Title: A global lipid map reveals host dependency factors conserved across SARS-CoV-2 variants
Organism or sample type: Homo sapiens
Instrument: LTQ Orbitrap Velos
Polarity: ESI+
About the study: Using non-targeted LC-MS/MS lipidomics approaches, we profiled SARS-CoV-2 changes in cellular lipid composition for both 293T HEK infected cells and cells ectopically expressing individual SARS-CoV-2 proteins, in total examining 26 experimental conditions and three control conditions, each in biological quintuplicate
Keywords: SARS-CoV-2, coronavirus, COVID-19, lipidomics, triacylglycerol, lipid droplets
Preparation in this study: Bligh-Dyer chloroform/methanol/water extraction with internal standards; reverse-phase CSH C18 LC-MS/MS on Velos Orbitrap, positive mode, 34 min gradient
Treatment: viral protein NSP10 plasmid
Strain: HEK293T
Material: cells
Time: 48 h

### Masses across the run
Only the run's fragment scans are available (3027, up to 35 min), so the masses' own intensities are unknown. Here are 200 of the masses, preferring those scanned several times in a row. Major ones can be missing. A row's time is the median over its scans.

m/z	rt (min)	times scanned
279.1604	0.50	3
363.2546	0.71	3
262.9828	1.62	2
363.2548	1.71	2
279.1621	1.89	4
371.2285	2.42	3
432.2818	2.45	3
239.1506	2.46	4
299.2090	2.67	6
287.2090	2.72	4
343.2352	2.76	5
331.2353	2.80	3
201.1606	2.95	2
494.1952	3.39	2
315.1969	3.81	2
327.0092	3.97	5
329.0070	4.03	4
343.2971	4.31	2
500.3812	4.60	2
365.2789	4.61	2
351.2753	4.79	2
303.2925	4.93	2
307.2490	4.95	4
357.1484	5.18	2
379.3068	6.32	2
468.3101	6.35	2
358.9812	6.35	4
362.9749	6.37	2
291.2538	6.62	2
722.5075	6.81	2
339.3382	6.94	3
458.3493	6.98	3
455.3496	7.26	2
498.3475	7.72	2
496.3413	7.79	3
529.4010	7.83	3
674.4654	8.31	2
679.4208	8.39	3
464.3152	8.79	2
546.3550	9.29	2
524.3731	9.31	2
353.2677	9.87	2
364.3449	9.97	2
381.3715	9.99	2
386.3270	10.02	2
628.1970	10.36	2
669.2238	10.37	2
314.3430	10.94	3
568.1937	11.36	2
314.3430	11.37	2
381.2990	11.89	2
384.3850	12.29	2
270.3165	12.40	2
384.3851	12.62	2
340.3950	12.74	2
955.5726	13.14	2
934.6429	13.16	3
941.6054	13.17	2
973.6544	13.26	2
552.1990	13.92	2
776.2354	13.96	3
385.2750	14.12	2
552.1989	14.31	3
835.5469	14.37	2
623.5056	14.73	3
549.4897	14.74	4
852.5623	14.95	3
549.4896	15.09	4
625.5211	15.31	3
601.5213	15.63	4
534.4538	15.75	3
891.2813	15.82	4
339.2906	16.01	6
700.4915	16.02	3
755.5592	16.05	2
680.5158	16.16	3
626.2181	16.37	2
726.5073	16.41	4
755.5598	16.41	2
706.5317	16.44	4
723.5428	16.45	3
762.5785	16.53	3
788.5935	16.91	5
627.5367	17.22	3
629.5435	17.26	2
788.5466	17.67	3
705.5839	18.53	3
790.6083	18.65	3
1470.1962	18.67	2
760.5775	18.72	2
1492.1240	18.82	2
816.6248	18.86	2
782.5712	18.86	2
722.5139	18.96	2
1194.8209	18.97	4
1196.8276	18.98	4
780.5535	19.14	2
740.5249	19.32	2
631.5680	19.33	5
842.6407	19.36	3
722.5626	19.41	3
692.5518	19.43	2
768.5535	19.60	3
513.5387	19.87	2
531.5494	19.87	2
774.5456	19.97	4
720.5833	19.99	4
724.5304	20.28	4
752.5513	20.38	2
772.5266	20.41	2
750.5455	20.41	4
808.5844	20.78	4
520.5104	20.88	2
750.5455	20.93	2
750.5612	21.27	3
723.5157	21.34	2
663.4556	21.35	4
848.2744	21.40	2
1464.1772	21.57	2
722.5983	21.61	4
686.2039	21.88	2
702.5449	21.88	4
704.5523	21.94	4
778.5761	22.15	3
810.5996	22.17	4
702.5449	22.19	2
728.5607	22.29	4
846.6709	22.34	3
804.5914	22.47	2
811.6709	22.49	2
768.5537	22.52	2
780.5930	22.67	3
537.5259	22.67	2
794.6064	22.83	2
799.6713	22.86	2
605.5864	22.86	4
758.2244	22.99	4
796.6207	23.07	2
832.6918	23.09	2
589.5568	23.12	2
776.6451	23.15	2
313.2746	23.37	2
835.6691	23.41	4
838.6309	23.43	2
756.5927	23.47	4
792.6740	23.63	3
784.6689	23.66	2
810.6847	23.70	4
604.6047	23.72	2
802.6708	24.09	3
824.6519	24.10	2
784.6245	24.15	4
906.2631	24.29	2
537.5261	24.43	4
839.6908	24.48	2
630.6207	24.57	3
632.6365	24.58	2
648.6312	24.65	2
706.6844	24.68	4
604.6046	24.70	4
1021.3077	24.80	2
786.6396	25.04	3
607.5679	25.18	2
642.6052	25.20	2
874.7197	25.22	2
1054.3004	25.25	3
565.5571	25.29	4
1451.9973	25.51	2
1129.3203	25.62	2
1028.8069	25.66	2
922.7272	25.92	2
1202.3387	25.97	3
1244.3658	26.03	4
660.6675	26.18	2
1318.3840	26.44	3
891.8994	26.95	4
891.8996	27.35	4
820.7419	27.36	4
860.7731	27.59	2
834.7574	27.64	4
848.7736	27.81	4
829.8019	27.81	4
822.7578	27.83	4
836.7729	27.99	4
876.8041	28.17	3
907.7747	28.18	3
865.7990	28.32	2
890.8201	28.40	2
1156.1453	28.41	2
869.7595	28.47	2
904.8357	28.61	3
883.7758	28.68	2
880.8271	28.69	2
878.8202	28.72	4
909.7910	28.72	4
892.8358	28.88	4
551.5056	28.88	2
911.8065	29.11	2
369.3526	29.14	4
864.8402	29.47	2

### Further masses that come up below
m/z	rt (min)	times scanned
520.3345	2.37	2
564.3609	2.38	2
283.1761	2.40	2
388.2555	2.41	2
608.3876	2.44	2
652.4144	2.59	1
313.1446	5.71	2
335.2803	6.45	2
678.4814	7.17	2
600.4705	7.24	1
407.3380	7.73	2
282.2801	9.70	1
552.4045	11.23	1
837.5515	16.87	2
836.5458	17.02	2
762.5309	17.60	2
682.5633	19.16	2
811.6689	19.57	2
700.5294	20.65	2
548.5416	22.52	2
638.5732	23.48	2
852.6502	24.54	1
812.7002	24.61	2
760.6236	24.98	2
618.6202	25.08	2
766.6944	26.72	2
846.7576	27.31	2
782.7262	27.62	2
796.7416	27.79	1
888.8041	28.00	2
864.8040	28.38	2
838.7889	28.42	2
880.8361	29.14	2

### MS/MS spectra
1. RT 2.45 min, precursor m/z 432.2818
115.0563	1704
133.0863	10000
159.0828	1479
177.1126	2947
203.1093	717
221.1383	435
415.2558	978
Best structure, with high confidence: Nonaethylene glycol, OCCOCCOCCOCCOCCOCCOCCOCCOCCO (C18H38O10, [M+NH4]+).
Ranked candidates for C18H38O10 [M+NH4]+: Nonaethylene glycol, OCCOCCOCCOCCOCCOCCOCCOCCOCCO, p=90% | none of these, p=10%
Annotated peaks: 133.0863 = C6H13O3+ | 177.1126 = C8H17O4+ | 221.1383 = C10H21O5+ | 415.2558 = C18H39O10+ (loss of NH3)

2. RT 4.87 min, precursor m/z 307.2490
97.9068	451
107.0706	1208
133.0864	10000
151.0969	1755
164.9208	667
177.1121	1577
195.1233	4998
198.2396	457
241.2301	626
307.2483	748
Likely CCCCCCCCOCCOCCOCCOCCO (C16H34O5, [M+H]+).
Ranked candidates for C16H34O5 [M+H]+: CCCCCCCCOCCOCCOCCOCCO, p=81% | none of these, p=19%
Annotated peaks: 107.0706 = C4H11O3+ | 133.0864 = C6H13O3+ (loss of C10H22O2) | 151.0969 = C6H15O4+ (loss of C10H20O) | 177.1121 = C8H17O4+ (loss of C8H18O) | 195.1233 = C8H19O5+ (loss of C8H16) | 307.2483 = C16H35O5+ (precursor)

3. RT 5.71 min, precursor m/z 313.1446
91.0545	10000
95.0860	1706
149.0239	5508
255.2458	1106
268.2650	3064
[M+H]+ of C19H20O4: Benzyl butyl phthalate, CCCCOC(=O)c1ccccc1C(=O)OCc1ccccc1, or an isomer much like it.
Annotated peaks: 91.0545 = C7H7+ | 95.0860 = C7H11+ | 149.0239 = C8H5O3+ (loss of C11H16O)

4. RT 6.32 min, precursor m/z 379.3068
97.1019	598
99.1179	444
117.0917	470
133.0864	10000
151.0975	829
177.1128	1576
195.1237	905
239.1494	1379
Tentatively 2-[2-[2-[2-(2-decoxyethoxy)ethoxy]ethoxy]ethoxy]ethanol, CCCCCCCCCCOCCOCCOCCOCCOCCO or a related isomer (C20H42O6, [M+H]+).
Annotated peaks: 97.1019 = C7H13+ | 99.1179 = C7H15+ | 117.0917 = C6H13O2+ | 133.0864 = C6H13O3+ | 151.0975 = C6H15O4+ | 177.1128 = C8H17O4+ | 195.1237 = C8H19O5+ (loss of C12H24O) | 239.1494 = C10H23O6+ (loss of C10H20)

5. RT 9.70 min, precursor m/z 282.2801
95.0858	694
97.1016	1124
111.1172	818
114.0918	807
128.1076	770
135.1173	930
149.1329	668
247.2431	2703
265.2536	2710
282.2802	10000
Tentatively the lipid FA 18:1 amide (C18H35NO, [M+H]+).
Annotated peaks: 95.0858 = C7H11+ (loss of C11H25NO) | 97.1016 = C7H13+ (loss of C11H23NO) | 111.1172 = C8H15+ (loss of C10H21NO) | 114.0918 = C6H12NO+ (loss of C12H24) | 128.1076 = C7H14NO+ (loss of C11H22) | 135.1173 = C10H15+ | 149.1329 = C11H17+ | 247.2431 = C18H31+ (loss of H2O + NH3) | 265.2536 = C18H33O+ (loss of NH3) | 282.2802 = C18H36NO+ (precursor)

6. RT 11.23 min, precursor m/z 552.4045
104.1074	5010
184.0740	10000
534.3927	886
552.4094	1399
Lipid: LPC 20:0 (C28H58NO7P, [M+H]+).
Annotated peaks: 104.1074 = C5H14NO+ | 184.0740 = C5H15NO4P+ | 534.3927 = C28H57NO6P+ (loss of H2O) | 552.4094 = C28H59NO7P+ (precursor)

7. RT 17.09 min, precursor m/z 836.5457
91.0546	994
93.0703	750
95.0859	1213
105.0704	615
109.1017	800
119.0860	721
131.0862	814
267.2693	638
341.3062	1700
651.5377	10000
phosphatidylserine; PS 40:6; C46H78NO10P; [M+H]+.
Annotated peaks: 91.0546 = C7H7+ | 93.0703 = C7H9+ | 95.0859 = C7H11+ | 105.0704 = C8H9+ | 109.1017 = C8H13+ | 119.0860 = C9H11+ | 131.0862 = C10H11+ | 267.2693 = C18H35O+ | 341.3062 = C21H41O3+ | 651.5377 = C43H71O4+ (loss of C3H8NO6P)

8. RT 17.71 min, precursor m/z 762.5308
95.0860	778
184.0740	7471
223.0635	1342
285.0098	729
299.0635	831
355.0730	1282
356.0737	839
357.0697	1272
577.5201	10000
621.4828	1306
[M+H]+ of PS 34:1, C40H76NO10P (rule-based lipid annotation).
Annotated peaks: 95.0860 = C7H11+ | 223.0635 = C14H9NO2+• | 577.5201 = C37H69O4+ (loss of C3H8NO6P)

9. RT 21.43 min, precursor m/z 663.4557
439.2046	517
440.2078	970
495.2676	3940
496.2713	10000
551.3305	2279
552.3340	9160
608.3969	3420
Likely Tris(2,4-di-tert-butylphenyl)phosphate, CC(C)(C)c1ccc(OP(=O)(Oc2ccc(C(C)(C)C)cc2C(C)(C)C)Oc2ccc(C(C)(C)C)cc2C(C)(C)C)c(C(C)(C)C)c1 (C42H63O4P, [M+H]+).

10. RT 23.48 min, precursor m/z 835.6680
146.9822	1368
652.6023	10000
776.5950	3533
Lipid SM 42:2;O2 (C47H93N2O6P, [M+Na]+); chains and positions are not fixed.
Annotated peaks: 146.9822 = C2H5NaO4P+ | 652.6023 = C42H79NNaO2+ (loss of C5H14NO4P) | 776.5950 = C44H84NNaO6P+ (loss of C3H9N)

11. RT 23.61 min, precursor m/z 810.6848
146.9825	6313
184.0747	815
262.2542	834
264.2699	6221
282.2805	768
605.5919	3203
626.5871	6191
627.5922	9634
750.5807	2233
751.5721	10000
Lipid: HexCer 18:1;O2/24:1 (C48H91NO8, [M+H]+).
Annotated peaks: 262.2542 = C18H32N+ | 264.2699 = C18H34N+ | 282.2805 = C18H36NO+ | 627.5922 = C39H79O5+ (loss of C9H13NO3)

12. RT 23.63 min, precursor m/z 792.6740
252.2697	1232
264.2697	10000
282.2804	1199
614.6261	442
Probably HexCer 42:2;O2, C48H91NO8, as [M+H-H2O]+.
Annotated peaks: 252.2697 = C17H34N+ | 264.2697 = C18H34N+ | 282.2804 = C18H36NO+ | 614.6261 = C42H80NO+ (loss of C6H10O6)

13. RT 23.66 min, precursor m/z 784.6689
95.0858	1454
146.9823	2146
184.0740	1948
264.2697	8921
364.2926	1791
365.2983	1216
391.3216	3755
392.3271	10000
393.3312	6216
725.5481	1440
Level 3: HexCer 18:1;O2/22:0 | C46H89NO8 | [M+H]+.
Annotated peaks: 95.0858 = C7H11+ | 264.2697 = C18H34N+ | 391.3216 = C25H43O3+

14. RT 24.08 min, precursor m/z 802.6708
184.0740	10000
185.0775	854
[M+H]+ of PC O-38:1, C46H92NO7P (rule-based lipid annotation). Only the total of carbons and double bonds is known.
Annotated peaks: 184.0740 = C5H15NO4P+

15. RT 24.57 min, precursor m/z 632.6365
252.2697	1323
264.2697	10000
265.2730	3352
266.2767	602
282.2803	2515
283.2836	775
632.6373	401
Level 3: Cer 18:1;O2/24:0 | C42H83NO3 | [M+H-H2O]+.
Annotated peaks: 252.2697 = C17H34N+ | 264.2697 = C18H34N+ | 282.2803 = C18H36NO+ | 632.6373 = C42H82NO2+ (precursor)

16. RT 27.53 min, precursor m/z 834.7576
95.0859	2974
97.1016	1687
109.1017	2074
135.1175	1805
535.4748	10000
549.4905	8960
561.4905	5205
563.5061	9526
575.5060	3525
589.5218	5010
Lipid: TG 49:2 (C52H96O6, [M+NH4]+).
Annotated peaks: 95.0859 = C7H11+ | 97.1016 = C7H13+ | 109.1017 = C8H13+ | 135.1175 = C10H15+ | 535.4748 = C34H63O4+ | 549.4905 = C35H65O4+ | 561.4905 = C36H65O4+ | 563.5061 = C36H67O4+ | 575.5060 = C37H67O4+ | 589.5218 = C38H69O4+

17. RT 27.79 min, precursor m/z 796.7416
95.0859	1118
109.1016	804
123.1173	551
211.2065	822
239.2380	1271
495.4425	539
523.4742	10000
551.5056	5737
Level 3: TG 46:0 | C49H94O6 | [M+NH4]+.
Annotated peaks: 95.0859 = C7H11+ | 109.1016 = C8H13+ | 123.1173 = C9H15+ | 211.2065 = C14H27O+ | 239.2380 = C16H31O+ | 495.4425 = C31H59O4+ | 523.4742 = C33H63O4+ | 551.5056 = C35H67O4+

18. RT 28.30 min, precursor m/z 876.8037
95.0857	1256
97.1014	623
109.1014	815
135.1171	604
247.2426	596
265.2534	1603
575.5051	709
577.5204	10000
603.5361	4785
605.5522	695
Lipid: TG 52:2 (C55H102O6, [M+NH4]+). Only the total of carbons and double bonds is known.
Annotated peaks: 95.0857 = C7H11+ | 97.1014 = C7H13+ | 109.1014 = C8H13+ | 135.1171 = C10H15+ | 247.2426 = C18H31+ | 265.2534 = C18H33O+ | 575.5051 = C37H67O4+ | 577.5204 = C37H69O4+ | 603.5361 = C39H71O4+ | 605.5522 = C39H73O4+

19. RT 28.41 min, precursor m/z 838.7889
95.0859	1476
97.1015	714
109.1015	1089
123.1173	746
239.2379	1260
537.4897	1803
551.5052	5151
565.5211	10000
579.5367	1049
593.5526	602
triacylglycerol; TG 49:0; C52H100O6; [M+NH4]+.
Annotated peaks: 95.0859 = C7H11+ | 97.1015 = C7H13+ | 109.1015 = C8H13+ | 123.1173 = C9H15+ | 239.2379 = C16H31O+ | 537.4897 = C34H65O4+ | 551.5052 = C35H67O4+ | 565.5211 = C36H69O4+ | 579.5367 = C37H71O4+ | 593.5526 = C38H73O4+

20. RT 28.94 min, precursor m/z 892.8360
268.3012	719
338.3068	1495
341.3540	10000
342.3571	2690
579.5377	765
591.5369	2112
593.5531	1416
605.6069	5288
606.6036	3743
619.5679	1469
[M+NH4]+ of TG 53:1, C56H106O6 (rule-based lipid annotation).
Annotated peaks: 268.3012 = C18H38N+ | 338.3068 = C21H40NO2+ | 579.5377 = C37H71O4+ | 591.5369 = C38H71O4+ | 593.5531 = C38H73O4+ | 619.5679 = C40H75O4+

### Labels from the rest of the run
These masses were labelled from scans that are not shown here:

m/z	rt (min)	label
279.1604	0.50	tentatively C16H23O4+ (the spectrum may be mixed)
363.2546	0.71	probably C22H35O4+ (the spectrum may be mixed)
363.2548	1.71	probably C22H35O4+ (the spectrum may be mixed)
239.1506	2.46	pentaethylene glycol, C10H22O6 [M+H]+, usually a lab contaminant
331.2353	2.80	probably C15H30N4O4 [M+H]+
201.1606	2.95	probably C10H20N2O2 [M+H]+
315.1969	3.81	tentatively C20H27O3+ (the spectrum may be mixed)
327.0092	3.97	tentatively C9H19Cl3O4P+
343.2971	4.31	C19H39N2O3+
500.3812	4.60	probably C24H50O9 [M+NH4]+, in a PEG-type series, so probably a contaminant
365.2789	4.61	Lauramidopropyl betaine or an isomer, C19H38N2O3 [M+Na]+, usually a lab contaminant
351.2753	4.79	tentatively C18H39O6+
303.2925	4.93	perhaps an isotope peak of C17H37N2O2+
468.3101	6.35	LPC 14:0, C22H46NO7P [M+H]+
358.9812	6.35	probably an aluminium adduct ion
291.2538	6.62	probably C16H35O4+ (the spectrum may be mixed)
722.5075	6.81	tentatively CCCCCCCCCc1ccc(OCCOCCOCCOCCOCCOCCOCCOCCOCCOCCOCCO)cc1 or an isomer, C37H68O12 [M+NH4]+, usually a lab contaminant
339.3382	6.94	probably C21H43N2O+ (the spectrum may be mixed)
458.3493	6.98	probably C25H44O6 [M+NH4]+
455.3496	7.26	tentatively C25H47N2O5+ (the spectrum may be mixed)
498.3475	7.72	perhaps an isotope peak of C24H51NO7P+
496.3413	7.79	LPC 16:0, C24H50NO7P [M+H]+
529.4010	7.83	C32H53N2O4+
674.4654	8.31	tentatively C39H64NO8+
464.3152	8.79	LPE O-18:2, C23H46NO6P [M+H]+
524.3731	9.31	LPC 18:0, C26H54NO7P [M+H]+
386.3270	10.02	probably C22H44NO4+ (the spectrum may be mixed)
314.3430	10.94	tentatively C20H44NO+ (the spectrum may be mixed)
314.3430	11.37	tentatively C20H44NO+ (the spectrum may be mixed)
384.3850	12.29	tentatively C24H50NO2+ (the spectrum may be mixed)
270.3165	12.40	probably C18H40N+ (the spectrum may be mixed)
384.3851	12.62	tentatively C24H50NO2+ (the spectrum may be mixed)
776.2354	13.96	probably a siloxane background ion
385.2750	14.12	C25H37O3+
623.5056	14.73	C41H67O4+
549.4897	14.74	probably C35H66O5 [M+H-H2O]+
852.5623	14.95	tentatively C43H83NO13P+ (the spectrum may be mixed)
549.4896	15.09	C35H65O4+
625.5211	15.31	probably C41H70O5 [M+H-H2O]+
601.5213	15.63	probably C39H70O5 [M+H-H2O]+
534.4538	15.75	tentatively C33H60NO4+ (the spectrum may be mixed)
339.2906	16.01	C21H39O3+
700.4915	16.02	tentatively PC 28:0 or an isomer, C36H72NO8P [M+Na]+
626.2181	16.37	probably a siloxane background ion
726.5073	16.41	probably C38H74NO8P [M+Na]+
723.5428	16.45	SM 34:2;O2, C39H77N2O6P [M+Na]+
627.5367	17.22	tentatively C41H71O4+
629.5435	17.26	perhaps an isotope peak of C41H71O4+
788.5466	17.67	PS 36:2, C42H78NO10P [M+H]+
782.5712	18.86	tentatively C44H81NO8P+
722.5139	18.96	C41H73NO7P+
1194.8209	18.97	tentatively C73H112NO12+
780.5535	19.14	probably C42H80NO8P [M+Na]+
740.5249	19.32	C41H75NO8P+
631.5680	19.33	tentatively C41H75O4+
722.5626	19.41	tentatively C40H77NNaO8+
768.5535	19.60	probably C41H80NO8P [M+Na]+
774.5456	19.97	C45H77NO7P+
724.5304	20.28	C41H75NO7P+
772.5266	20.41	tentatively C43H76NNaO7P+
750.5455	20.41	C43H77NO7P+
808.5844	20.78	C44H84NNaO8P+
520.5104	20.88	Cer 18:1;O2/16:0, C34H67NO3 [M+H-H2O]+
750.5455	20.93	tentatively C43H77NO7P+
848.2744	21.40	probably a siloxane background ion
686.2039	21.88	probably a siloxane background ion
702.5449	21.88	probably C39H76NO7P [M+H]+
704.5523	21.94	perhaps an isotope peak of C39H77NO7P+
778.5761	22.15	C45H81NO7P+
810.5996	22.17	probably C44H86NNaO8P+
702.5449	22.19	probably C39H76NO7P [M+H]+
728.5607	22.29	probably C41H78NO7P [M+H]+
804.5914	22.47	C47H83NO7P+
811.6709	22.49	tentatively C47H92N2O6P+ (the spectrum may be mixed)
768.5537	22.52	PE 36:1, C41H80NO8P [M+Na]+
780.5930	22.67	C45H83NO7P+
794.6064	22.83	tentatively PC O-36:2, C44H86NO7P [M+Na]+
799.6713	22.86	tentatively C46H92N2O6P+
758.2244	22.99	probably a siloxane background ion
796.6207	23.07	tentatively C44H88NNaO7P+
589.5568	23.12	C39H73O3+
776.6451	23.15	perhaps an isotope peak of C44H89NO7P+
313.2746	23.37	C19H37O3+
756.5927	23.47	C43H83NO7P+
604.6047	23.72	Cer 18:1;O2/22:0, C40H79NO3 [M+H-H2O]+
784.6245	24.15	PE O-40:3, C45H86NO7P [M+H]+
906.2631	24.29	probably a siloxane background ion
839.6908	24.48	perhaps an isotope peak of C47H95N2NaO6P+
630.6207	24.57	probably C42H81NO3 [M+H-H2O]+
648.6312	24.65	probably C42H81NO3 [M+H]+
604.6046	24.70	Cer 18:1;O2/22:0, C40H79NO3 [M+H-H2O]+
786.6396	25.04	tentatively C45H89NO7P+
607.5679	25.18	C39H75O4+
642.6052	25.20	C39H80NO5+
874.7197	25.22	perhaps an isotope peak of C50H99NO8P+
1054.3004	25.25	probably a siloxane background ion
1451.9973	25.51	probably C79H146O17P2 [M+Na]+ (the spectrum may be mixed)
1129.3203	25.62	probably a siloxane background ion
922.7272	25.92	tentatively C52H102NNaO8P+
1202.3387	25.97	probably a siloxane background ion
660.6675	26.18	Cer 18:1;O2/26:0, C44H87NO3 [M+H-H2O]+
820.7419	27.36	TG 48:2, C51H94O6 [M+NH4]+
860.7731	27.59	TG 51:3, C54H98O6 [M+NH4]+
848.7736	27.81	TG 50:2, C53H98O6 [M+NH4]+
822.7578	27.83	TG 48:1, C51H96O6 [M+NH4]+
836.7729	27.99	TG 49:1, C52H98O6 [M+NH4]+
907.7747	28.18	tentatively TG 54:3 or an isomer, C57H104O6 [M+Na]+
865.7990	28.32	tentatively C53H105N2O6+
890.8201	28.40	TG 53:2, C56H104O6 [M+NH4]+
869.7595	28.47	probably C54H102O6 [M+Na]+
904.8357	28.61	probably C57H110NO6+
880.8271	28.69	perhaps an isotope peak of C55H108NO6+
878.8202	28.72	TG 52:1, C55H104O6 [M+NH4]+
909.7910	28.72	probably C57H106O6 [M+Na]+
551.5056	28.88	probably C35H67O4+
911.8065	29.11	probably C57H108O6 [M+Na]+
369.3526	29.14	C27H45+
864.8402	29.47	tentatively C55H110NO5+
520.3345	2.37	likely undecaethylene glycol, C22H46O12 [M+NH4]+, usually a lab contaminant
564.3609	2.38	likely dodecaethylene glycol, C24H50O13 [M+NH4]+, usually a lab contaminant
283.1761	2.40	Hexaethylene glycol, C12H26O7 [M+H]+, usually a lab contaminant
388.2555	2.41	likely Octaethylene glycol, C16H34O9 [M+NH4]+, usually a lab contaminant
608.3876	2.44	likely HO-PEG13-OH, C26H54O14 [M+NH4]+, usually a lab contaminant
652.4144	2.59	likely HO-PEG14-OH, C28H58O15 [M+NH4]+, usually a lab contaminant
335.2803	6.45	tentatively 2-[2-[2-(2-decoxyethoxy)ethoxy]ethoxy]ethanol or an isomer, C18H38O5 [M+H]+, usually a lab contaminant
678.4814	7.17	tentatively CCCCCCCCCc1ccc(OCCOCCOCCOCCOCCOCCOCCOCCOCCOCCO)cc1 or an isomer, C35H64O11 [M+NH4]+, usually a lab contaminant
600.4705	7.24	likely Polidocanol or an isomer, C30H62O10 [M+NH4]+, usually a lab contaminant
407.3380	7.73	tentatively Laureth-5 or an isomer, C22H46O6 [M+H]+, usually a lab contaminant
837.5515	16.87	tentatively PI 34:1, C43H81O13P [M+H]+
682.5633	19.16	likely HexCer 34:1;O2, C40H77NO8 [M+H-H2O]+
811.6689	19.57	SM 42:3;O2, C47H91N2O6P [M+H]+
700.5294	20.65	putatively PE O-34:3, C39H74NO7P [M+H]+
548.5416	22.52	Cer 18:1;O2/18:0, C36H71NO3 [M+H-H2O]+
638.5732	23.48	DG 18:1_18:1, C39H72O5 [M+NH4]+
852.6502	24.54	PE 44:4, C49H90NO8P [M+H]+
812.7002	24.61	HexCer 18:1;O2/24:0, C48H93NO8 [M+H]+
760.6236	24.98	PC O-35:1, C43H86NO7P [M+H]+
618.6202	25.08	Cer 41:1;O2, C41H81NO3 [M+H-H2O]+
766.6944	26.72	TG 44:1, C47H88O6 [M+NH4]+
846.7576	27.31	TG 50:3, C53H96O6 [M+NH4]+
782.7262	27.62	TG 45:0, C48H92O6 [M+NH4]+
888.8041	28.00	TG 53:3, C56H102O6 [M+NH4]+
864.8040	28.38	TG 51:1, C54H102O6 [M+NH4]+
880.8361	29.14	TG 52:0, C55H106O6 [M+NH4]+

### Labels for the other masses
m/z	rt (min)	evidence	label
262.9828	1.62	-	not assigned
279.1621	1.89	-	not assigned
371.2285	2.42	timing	probably [M+H]+ of the molecule that gives 388.2555 (likely Octaethylene glycol), usually a lab contaminant
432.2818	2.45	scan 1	Nonaethylene glycol, C18H38O10 [M+NH4]+, usually a lab contaminant
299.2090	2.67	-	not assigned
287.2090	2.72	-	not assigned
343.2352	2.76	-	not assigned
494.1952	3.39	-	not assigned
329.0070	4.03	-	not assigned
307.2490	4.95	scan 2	likely CCCCCCCCOCCOCCOCCOCCO, C16H34O5 [M+H]+, usually a lab contaminant
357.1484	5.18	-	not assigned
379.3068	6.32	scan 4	tentatively 2-[2-[2-[2-(2-decoxyethoxy)ethoxy]ethoxy]ethoxy]ethanol or an isomer, C20H42O6 [M+H]+, usually a lab contaminant
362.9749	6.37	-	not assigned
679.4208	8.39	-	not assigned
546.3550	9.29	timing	probably [M+Na]+ of the molecule that gives 524.3731 (LPC 18:0)
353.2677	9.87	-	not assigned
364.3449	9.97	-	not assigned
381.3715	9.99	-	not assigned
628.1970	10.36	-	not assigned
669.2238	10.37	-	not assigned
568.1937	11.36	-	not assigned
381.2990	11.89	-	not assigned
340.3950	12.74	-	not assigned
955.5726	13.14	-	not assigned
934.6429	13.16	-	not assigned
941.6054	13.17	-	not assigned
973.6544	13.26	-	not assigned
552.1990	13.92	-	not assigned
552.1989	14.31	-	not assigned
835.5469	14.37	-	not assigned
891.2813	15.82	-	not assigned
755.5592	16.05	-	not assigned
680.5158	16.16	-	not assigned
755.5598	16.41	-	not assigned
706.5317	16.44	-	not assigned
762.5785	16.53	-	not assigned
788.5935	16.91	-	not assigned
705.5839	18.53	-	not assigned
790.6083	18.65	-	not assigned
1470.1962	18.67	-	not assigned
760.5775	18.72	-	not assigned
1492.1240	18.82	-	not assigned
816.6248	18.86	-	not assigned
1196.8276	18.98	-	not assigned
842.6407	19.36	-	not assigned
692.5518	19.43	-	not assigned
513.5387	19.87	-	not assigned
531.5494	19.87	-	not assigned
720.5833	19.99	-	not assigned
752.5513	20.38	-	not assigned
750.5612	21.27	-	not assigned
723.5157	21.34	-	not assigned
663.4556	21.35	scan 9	likely Tris(2,4-di-tert-butylphenyl)phosphate, C42H63O4P [M+H]+, usually a lab contaminant
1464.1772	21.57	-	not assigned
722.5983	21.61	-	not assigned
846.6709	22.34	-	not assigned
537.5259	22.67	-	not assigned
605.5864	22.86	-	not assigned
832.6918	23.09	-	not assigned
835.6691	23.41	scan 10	SM 42:2;O2, C47H93N2O6P [M+Na]+
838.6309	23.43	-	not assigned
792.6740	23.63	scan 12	likely HexCer 42:2;O2, C48H91NO8 [M+H-H2O]+
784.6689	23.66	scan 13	HexCer 18:1;O2/22:0, C46H89NO8 [M+H]+
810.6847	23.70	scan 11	HexCer 18:1;O2/24:1, C48H91NO8 [M+H]+
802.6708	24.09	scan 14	PC O-38:1, C46H92NO7P [M+H]+
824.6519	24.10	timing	probably [M+Na]+ of the molecule that gives 802.6708 (PC O-38:1)
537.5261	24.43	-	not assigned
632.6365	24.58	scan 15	Cer 18:1;O2/24:0, C42H83NO3 [M+H-H2O]+
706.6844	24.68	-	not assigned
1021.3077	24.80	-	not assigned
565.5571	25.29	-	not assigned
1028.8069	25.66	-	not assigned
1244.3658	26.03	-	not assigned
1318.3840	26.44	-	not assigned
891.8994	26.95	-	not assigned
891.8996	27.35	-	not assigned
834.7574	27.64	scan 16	TG 49:2, C52H96O6 [M+NH4]+
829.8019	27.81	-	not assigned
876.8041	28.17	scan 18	TG 52:2, C55H102O6 [M+NH4]+
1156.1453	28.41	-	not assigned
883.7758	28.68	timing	probably [M+Na]+ of the molecule that gives 878.8202 (TG 52:1)
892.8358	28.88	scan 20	TG 53:1, C56H106O6 [M+NH4]+
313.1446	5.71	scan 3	Benzyl butyl phthalate or an isomer, C19H20O4 [M+H]+, usually a lab contaminant
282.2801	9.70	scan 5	tentatively FA 18:1 amide, C18H35NO [M+H]+, usually a lab contaminant
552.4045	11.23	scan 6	LPC 20:0, C28H58NO7P [M+H]+
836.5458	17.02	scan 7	PS 40:6, C46H78NO10P [M+H]+
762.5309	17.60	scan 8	PS 34:1, C40H76NO10P [M+H]+
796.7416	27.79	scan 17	TG 46:0, C49H94O6 [M+NH4]+
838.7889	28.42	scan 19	TG 49:0, C52H100O6 [M+NH4]+

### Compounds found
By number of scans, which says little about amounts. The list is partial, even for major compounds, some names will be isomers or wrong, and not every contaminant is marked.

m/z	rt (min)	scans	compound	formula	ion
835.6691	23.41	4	SM 42:2;O2	C47H93N2O6P	[M+Na]+
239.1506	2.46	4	pentaethylene glycol, usually a lab contaminant	C10H22O6	[M+H]+
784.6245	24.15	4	PE O-40:3	C45H86NO7P	[M+H]+
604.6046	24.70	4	Cer 18:1;O2/22:0	C40H79NO3	[M+H-H2O]+
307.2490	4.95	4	likely CCCCCCCCOCCOCCOCCOCCO, usually a lab contaminant	C16H34O5	[M+H]+
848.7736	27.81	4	TG 50:2	C53H98O6	[M+NH4]+
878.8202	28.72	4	TG 52:1	C55H104O6	[M+NH4]+
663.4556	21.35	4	likely Tris(2,4-di-tert-butylphenyl)phosphate, usually a lab contaminant	C42H63O4P	[M+H]+
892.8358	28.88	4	TG 53:1	C56H106O6	[M+NH4]+
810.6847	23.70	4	HexCer 18:1;O2/24:1	C48H91NO8	[M+H]+
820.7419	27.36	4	TG 48:2	C51H94O6	[M+NH4]+
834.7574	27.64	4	TG 49:2	C52H96O6	[M+NH4]+
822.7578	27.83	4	TG 48:1	C51H96O6	[M+NH4]+
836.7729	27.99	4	TG 49:1	C52H98O6	[M+NH4]+
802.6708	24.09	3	PC O-38:1	C46H92NO7P	[M+H]+
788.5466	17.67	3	PS 36:2	C42H78NO10P	[M+H]+
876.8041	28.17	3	TG 52:2	C55H102O6	[M+NH4]+
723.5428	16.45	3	SM 34:2;O2	C39H77N2O6P	[M+Na]+
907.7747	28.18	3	tentatively TG 54:3 or an isomer	C57H104O6	[M+Na]+
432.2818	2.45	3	Nonaethylene glycol, usually a lab contaminant	C18H38O10	[M+NH4]+
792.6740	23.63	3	likely HexCer 42:2;O2	C48H91NO8	[M+H-H2O]+
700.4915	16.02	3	tentatively PC 28:0 or an isomer	C36H72NO8P	[M+Na]+
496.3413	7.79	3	LPC 16:0	C24H50NO7P	[M+H]+
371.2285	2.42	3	likely Octaethylene glycol, usually a lab contaminant	C16H34O9	probably [M+H]+
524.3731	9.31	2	LPC 18:0	C26H54NO7P	[M+H]+
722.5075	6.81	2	tentatively CCCCCCCCCc1ccc(OCCOCCOCCOCCOCCOCCOCCOCCOCCOCCOCCO)cc1 or an isomer, usually a lab contaminant	C37H68O12	[M+NH4]+
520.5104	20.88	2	Cer 18:1;O2/16:0	C34H67NO3	[M+H-H2O]+
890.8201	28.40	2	TG 53:2	C56H104O6	[M+NH4]+
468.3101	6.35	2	LPC 14:0	C22H46NO7P	[M+H]+
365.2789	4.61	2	Lauramidopropyl betaine or an isomer, usually a lab contaminant	C19H38N2O3	[M+Na]+
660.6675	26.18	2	Cer 18:1;O2/26:0	C44H87NO3	[M+H-H2O]+
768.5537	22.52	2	PE 36:1	C41H80NO8P	[M+Na]+
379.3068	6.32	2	tentatively 2-[2-[2-[2-(2-decoxyethoxy)ethoxy]ethoxy]ethoxy]ethanol or an isomer, usually a lab contaminant	C20H42O6	[M+H]+
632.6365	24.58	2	Cer 18:1;O2/24:0	C42H83NO3	[M+H-H2O]+
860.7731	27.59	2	TG 51:3	C54H98O6	[M+NH4]+
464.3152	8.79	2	LPE O-18:2	C23H46NO6P	[M+H]+
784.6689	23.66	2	HexCer 18:1;O2/22:0	C46H89NO8	[M+H]+
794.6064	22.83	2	tentatively PC O-36:2	C44H86NO7P	[M+Na]+
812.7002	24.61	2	HexCer 18:1;O2/24:0	C48H93NO8	[M+H]+
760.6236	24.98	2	PC O-35:1	C43H86NO7P	[M+H]+
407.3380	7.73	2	tentatively Laureth-5 or an isomer, usually a lab contaminant	C22H46O6	[M+H]+
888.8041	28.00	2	TG 53:3	C56H102O6	[M+NH4]+
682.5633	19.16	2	likely HexCer 34:1;O2	C40H77NO8	[M+H-H2O]+
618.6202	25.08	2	Cer 41:1;O2	C41H81NO3	[M+H-H2O]+
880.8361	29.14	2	TG 52:0	C55H106O6	[M+NH4]+
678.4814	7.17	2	tentatively CCCCCCCCCc1ccc(OCCOCCOCCOCCOCCOCCOCCOCCOCCOCCO)cc1 or an isomer, usually a lab contaminant	C35H64O11	[M+NH4]+
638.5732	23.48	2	DG 18:1_18:1	C39H72O5	[M+NH4]+
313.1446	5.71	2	Benzyl butyl phthalate or an isomer, usually a lab contaminant	C19H20O4	[M+H]+
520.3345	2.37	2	likely undecaethylene glycol, usually a lab contaminant	C22H46O12	[M+NH4]+
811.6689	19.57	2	SM 42:3;O2	C47H91N2O6P	[M+H]+
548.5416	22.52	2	Cer 18:1;O2/18:0	C36H71NO3	[M+H-H2O]+
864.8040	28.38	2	TG 51:1	C54H102O6	[M+NH4]+
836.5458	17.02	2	PS 40:6	C46H78NO10P	[M+H]+
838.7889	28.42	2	TG 49:0	C52H100O6	[M+NH4]+
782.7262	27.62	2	TG 45:0	C48H92O6	[M+NH4]+
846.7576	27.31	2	TG 50:3	C53H96O6	[M+NH4]+
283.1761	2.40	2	Hexaethylene glycol, usually a lab contaminant	C12H26O7	[M+H]+
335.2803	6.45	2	tentatively 2-[2-[2-(2-decoxyethoxy)ethoxy]ethoxy]ethanol or an isomer, usually a lab contaminant	C18H38O5	[M+H]+
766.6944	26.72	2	TG 44:1	C47H88O6	[M+NH4]+
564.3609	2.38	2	likely dodecaethylene glycol, usually a lab contaminant	C24H50O13	[M+NH4]+
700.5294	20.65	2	putatively PE O-34:3	C39H74NO7P	[M+H]+
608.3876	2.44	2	likely HO-PEG13-OH, usually a lab contaminant	C26H54O14	[M+NH4]+
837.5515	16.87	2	tentatively PI 34:1	C43H81O13P	[M+H]+
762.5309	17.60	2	PS 34:1	C40H76NO10P	[M+H]+
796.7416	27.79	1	TG 46:0	C49H94O6	[M+NH4]+
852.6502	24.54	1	PE 44:4	C49H90NO8P	[M+H]+
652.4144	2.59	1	likely HO-PEG14-OH, usually a lab contaminant	C28H58O15	[M+NH4]+
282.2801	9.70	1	tentatively FA 18:1 amide, usually a lab contaminant	C18H35NO	[M+H]+
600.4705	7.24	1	likely Polidocanol or an isomer, usually a lab contaminant	C30H62O10	[M+NH4]+
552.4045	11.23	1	LPC 20:0	C28H58NO7P	[M+H]+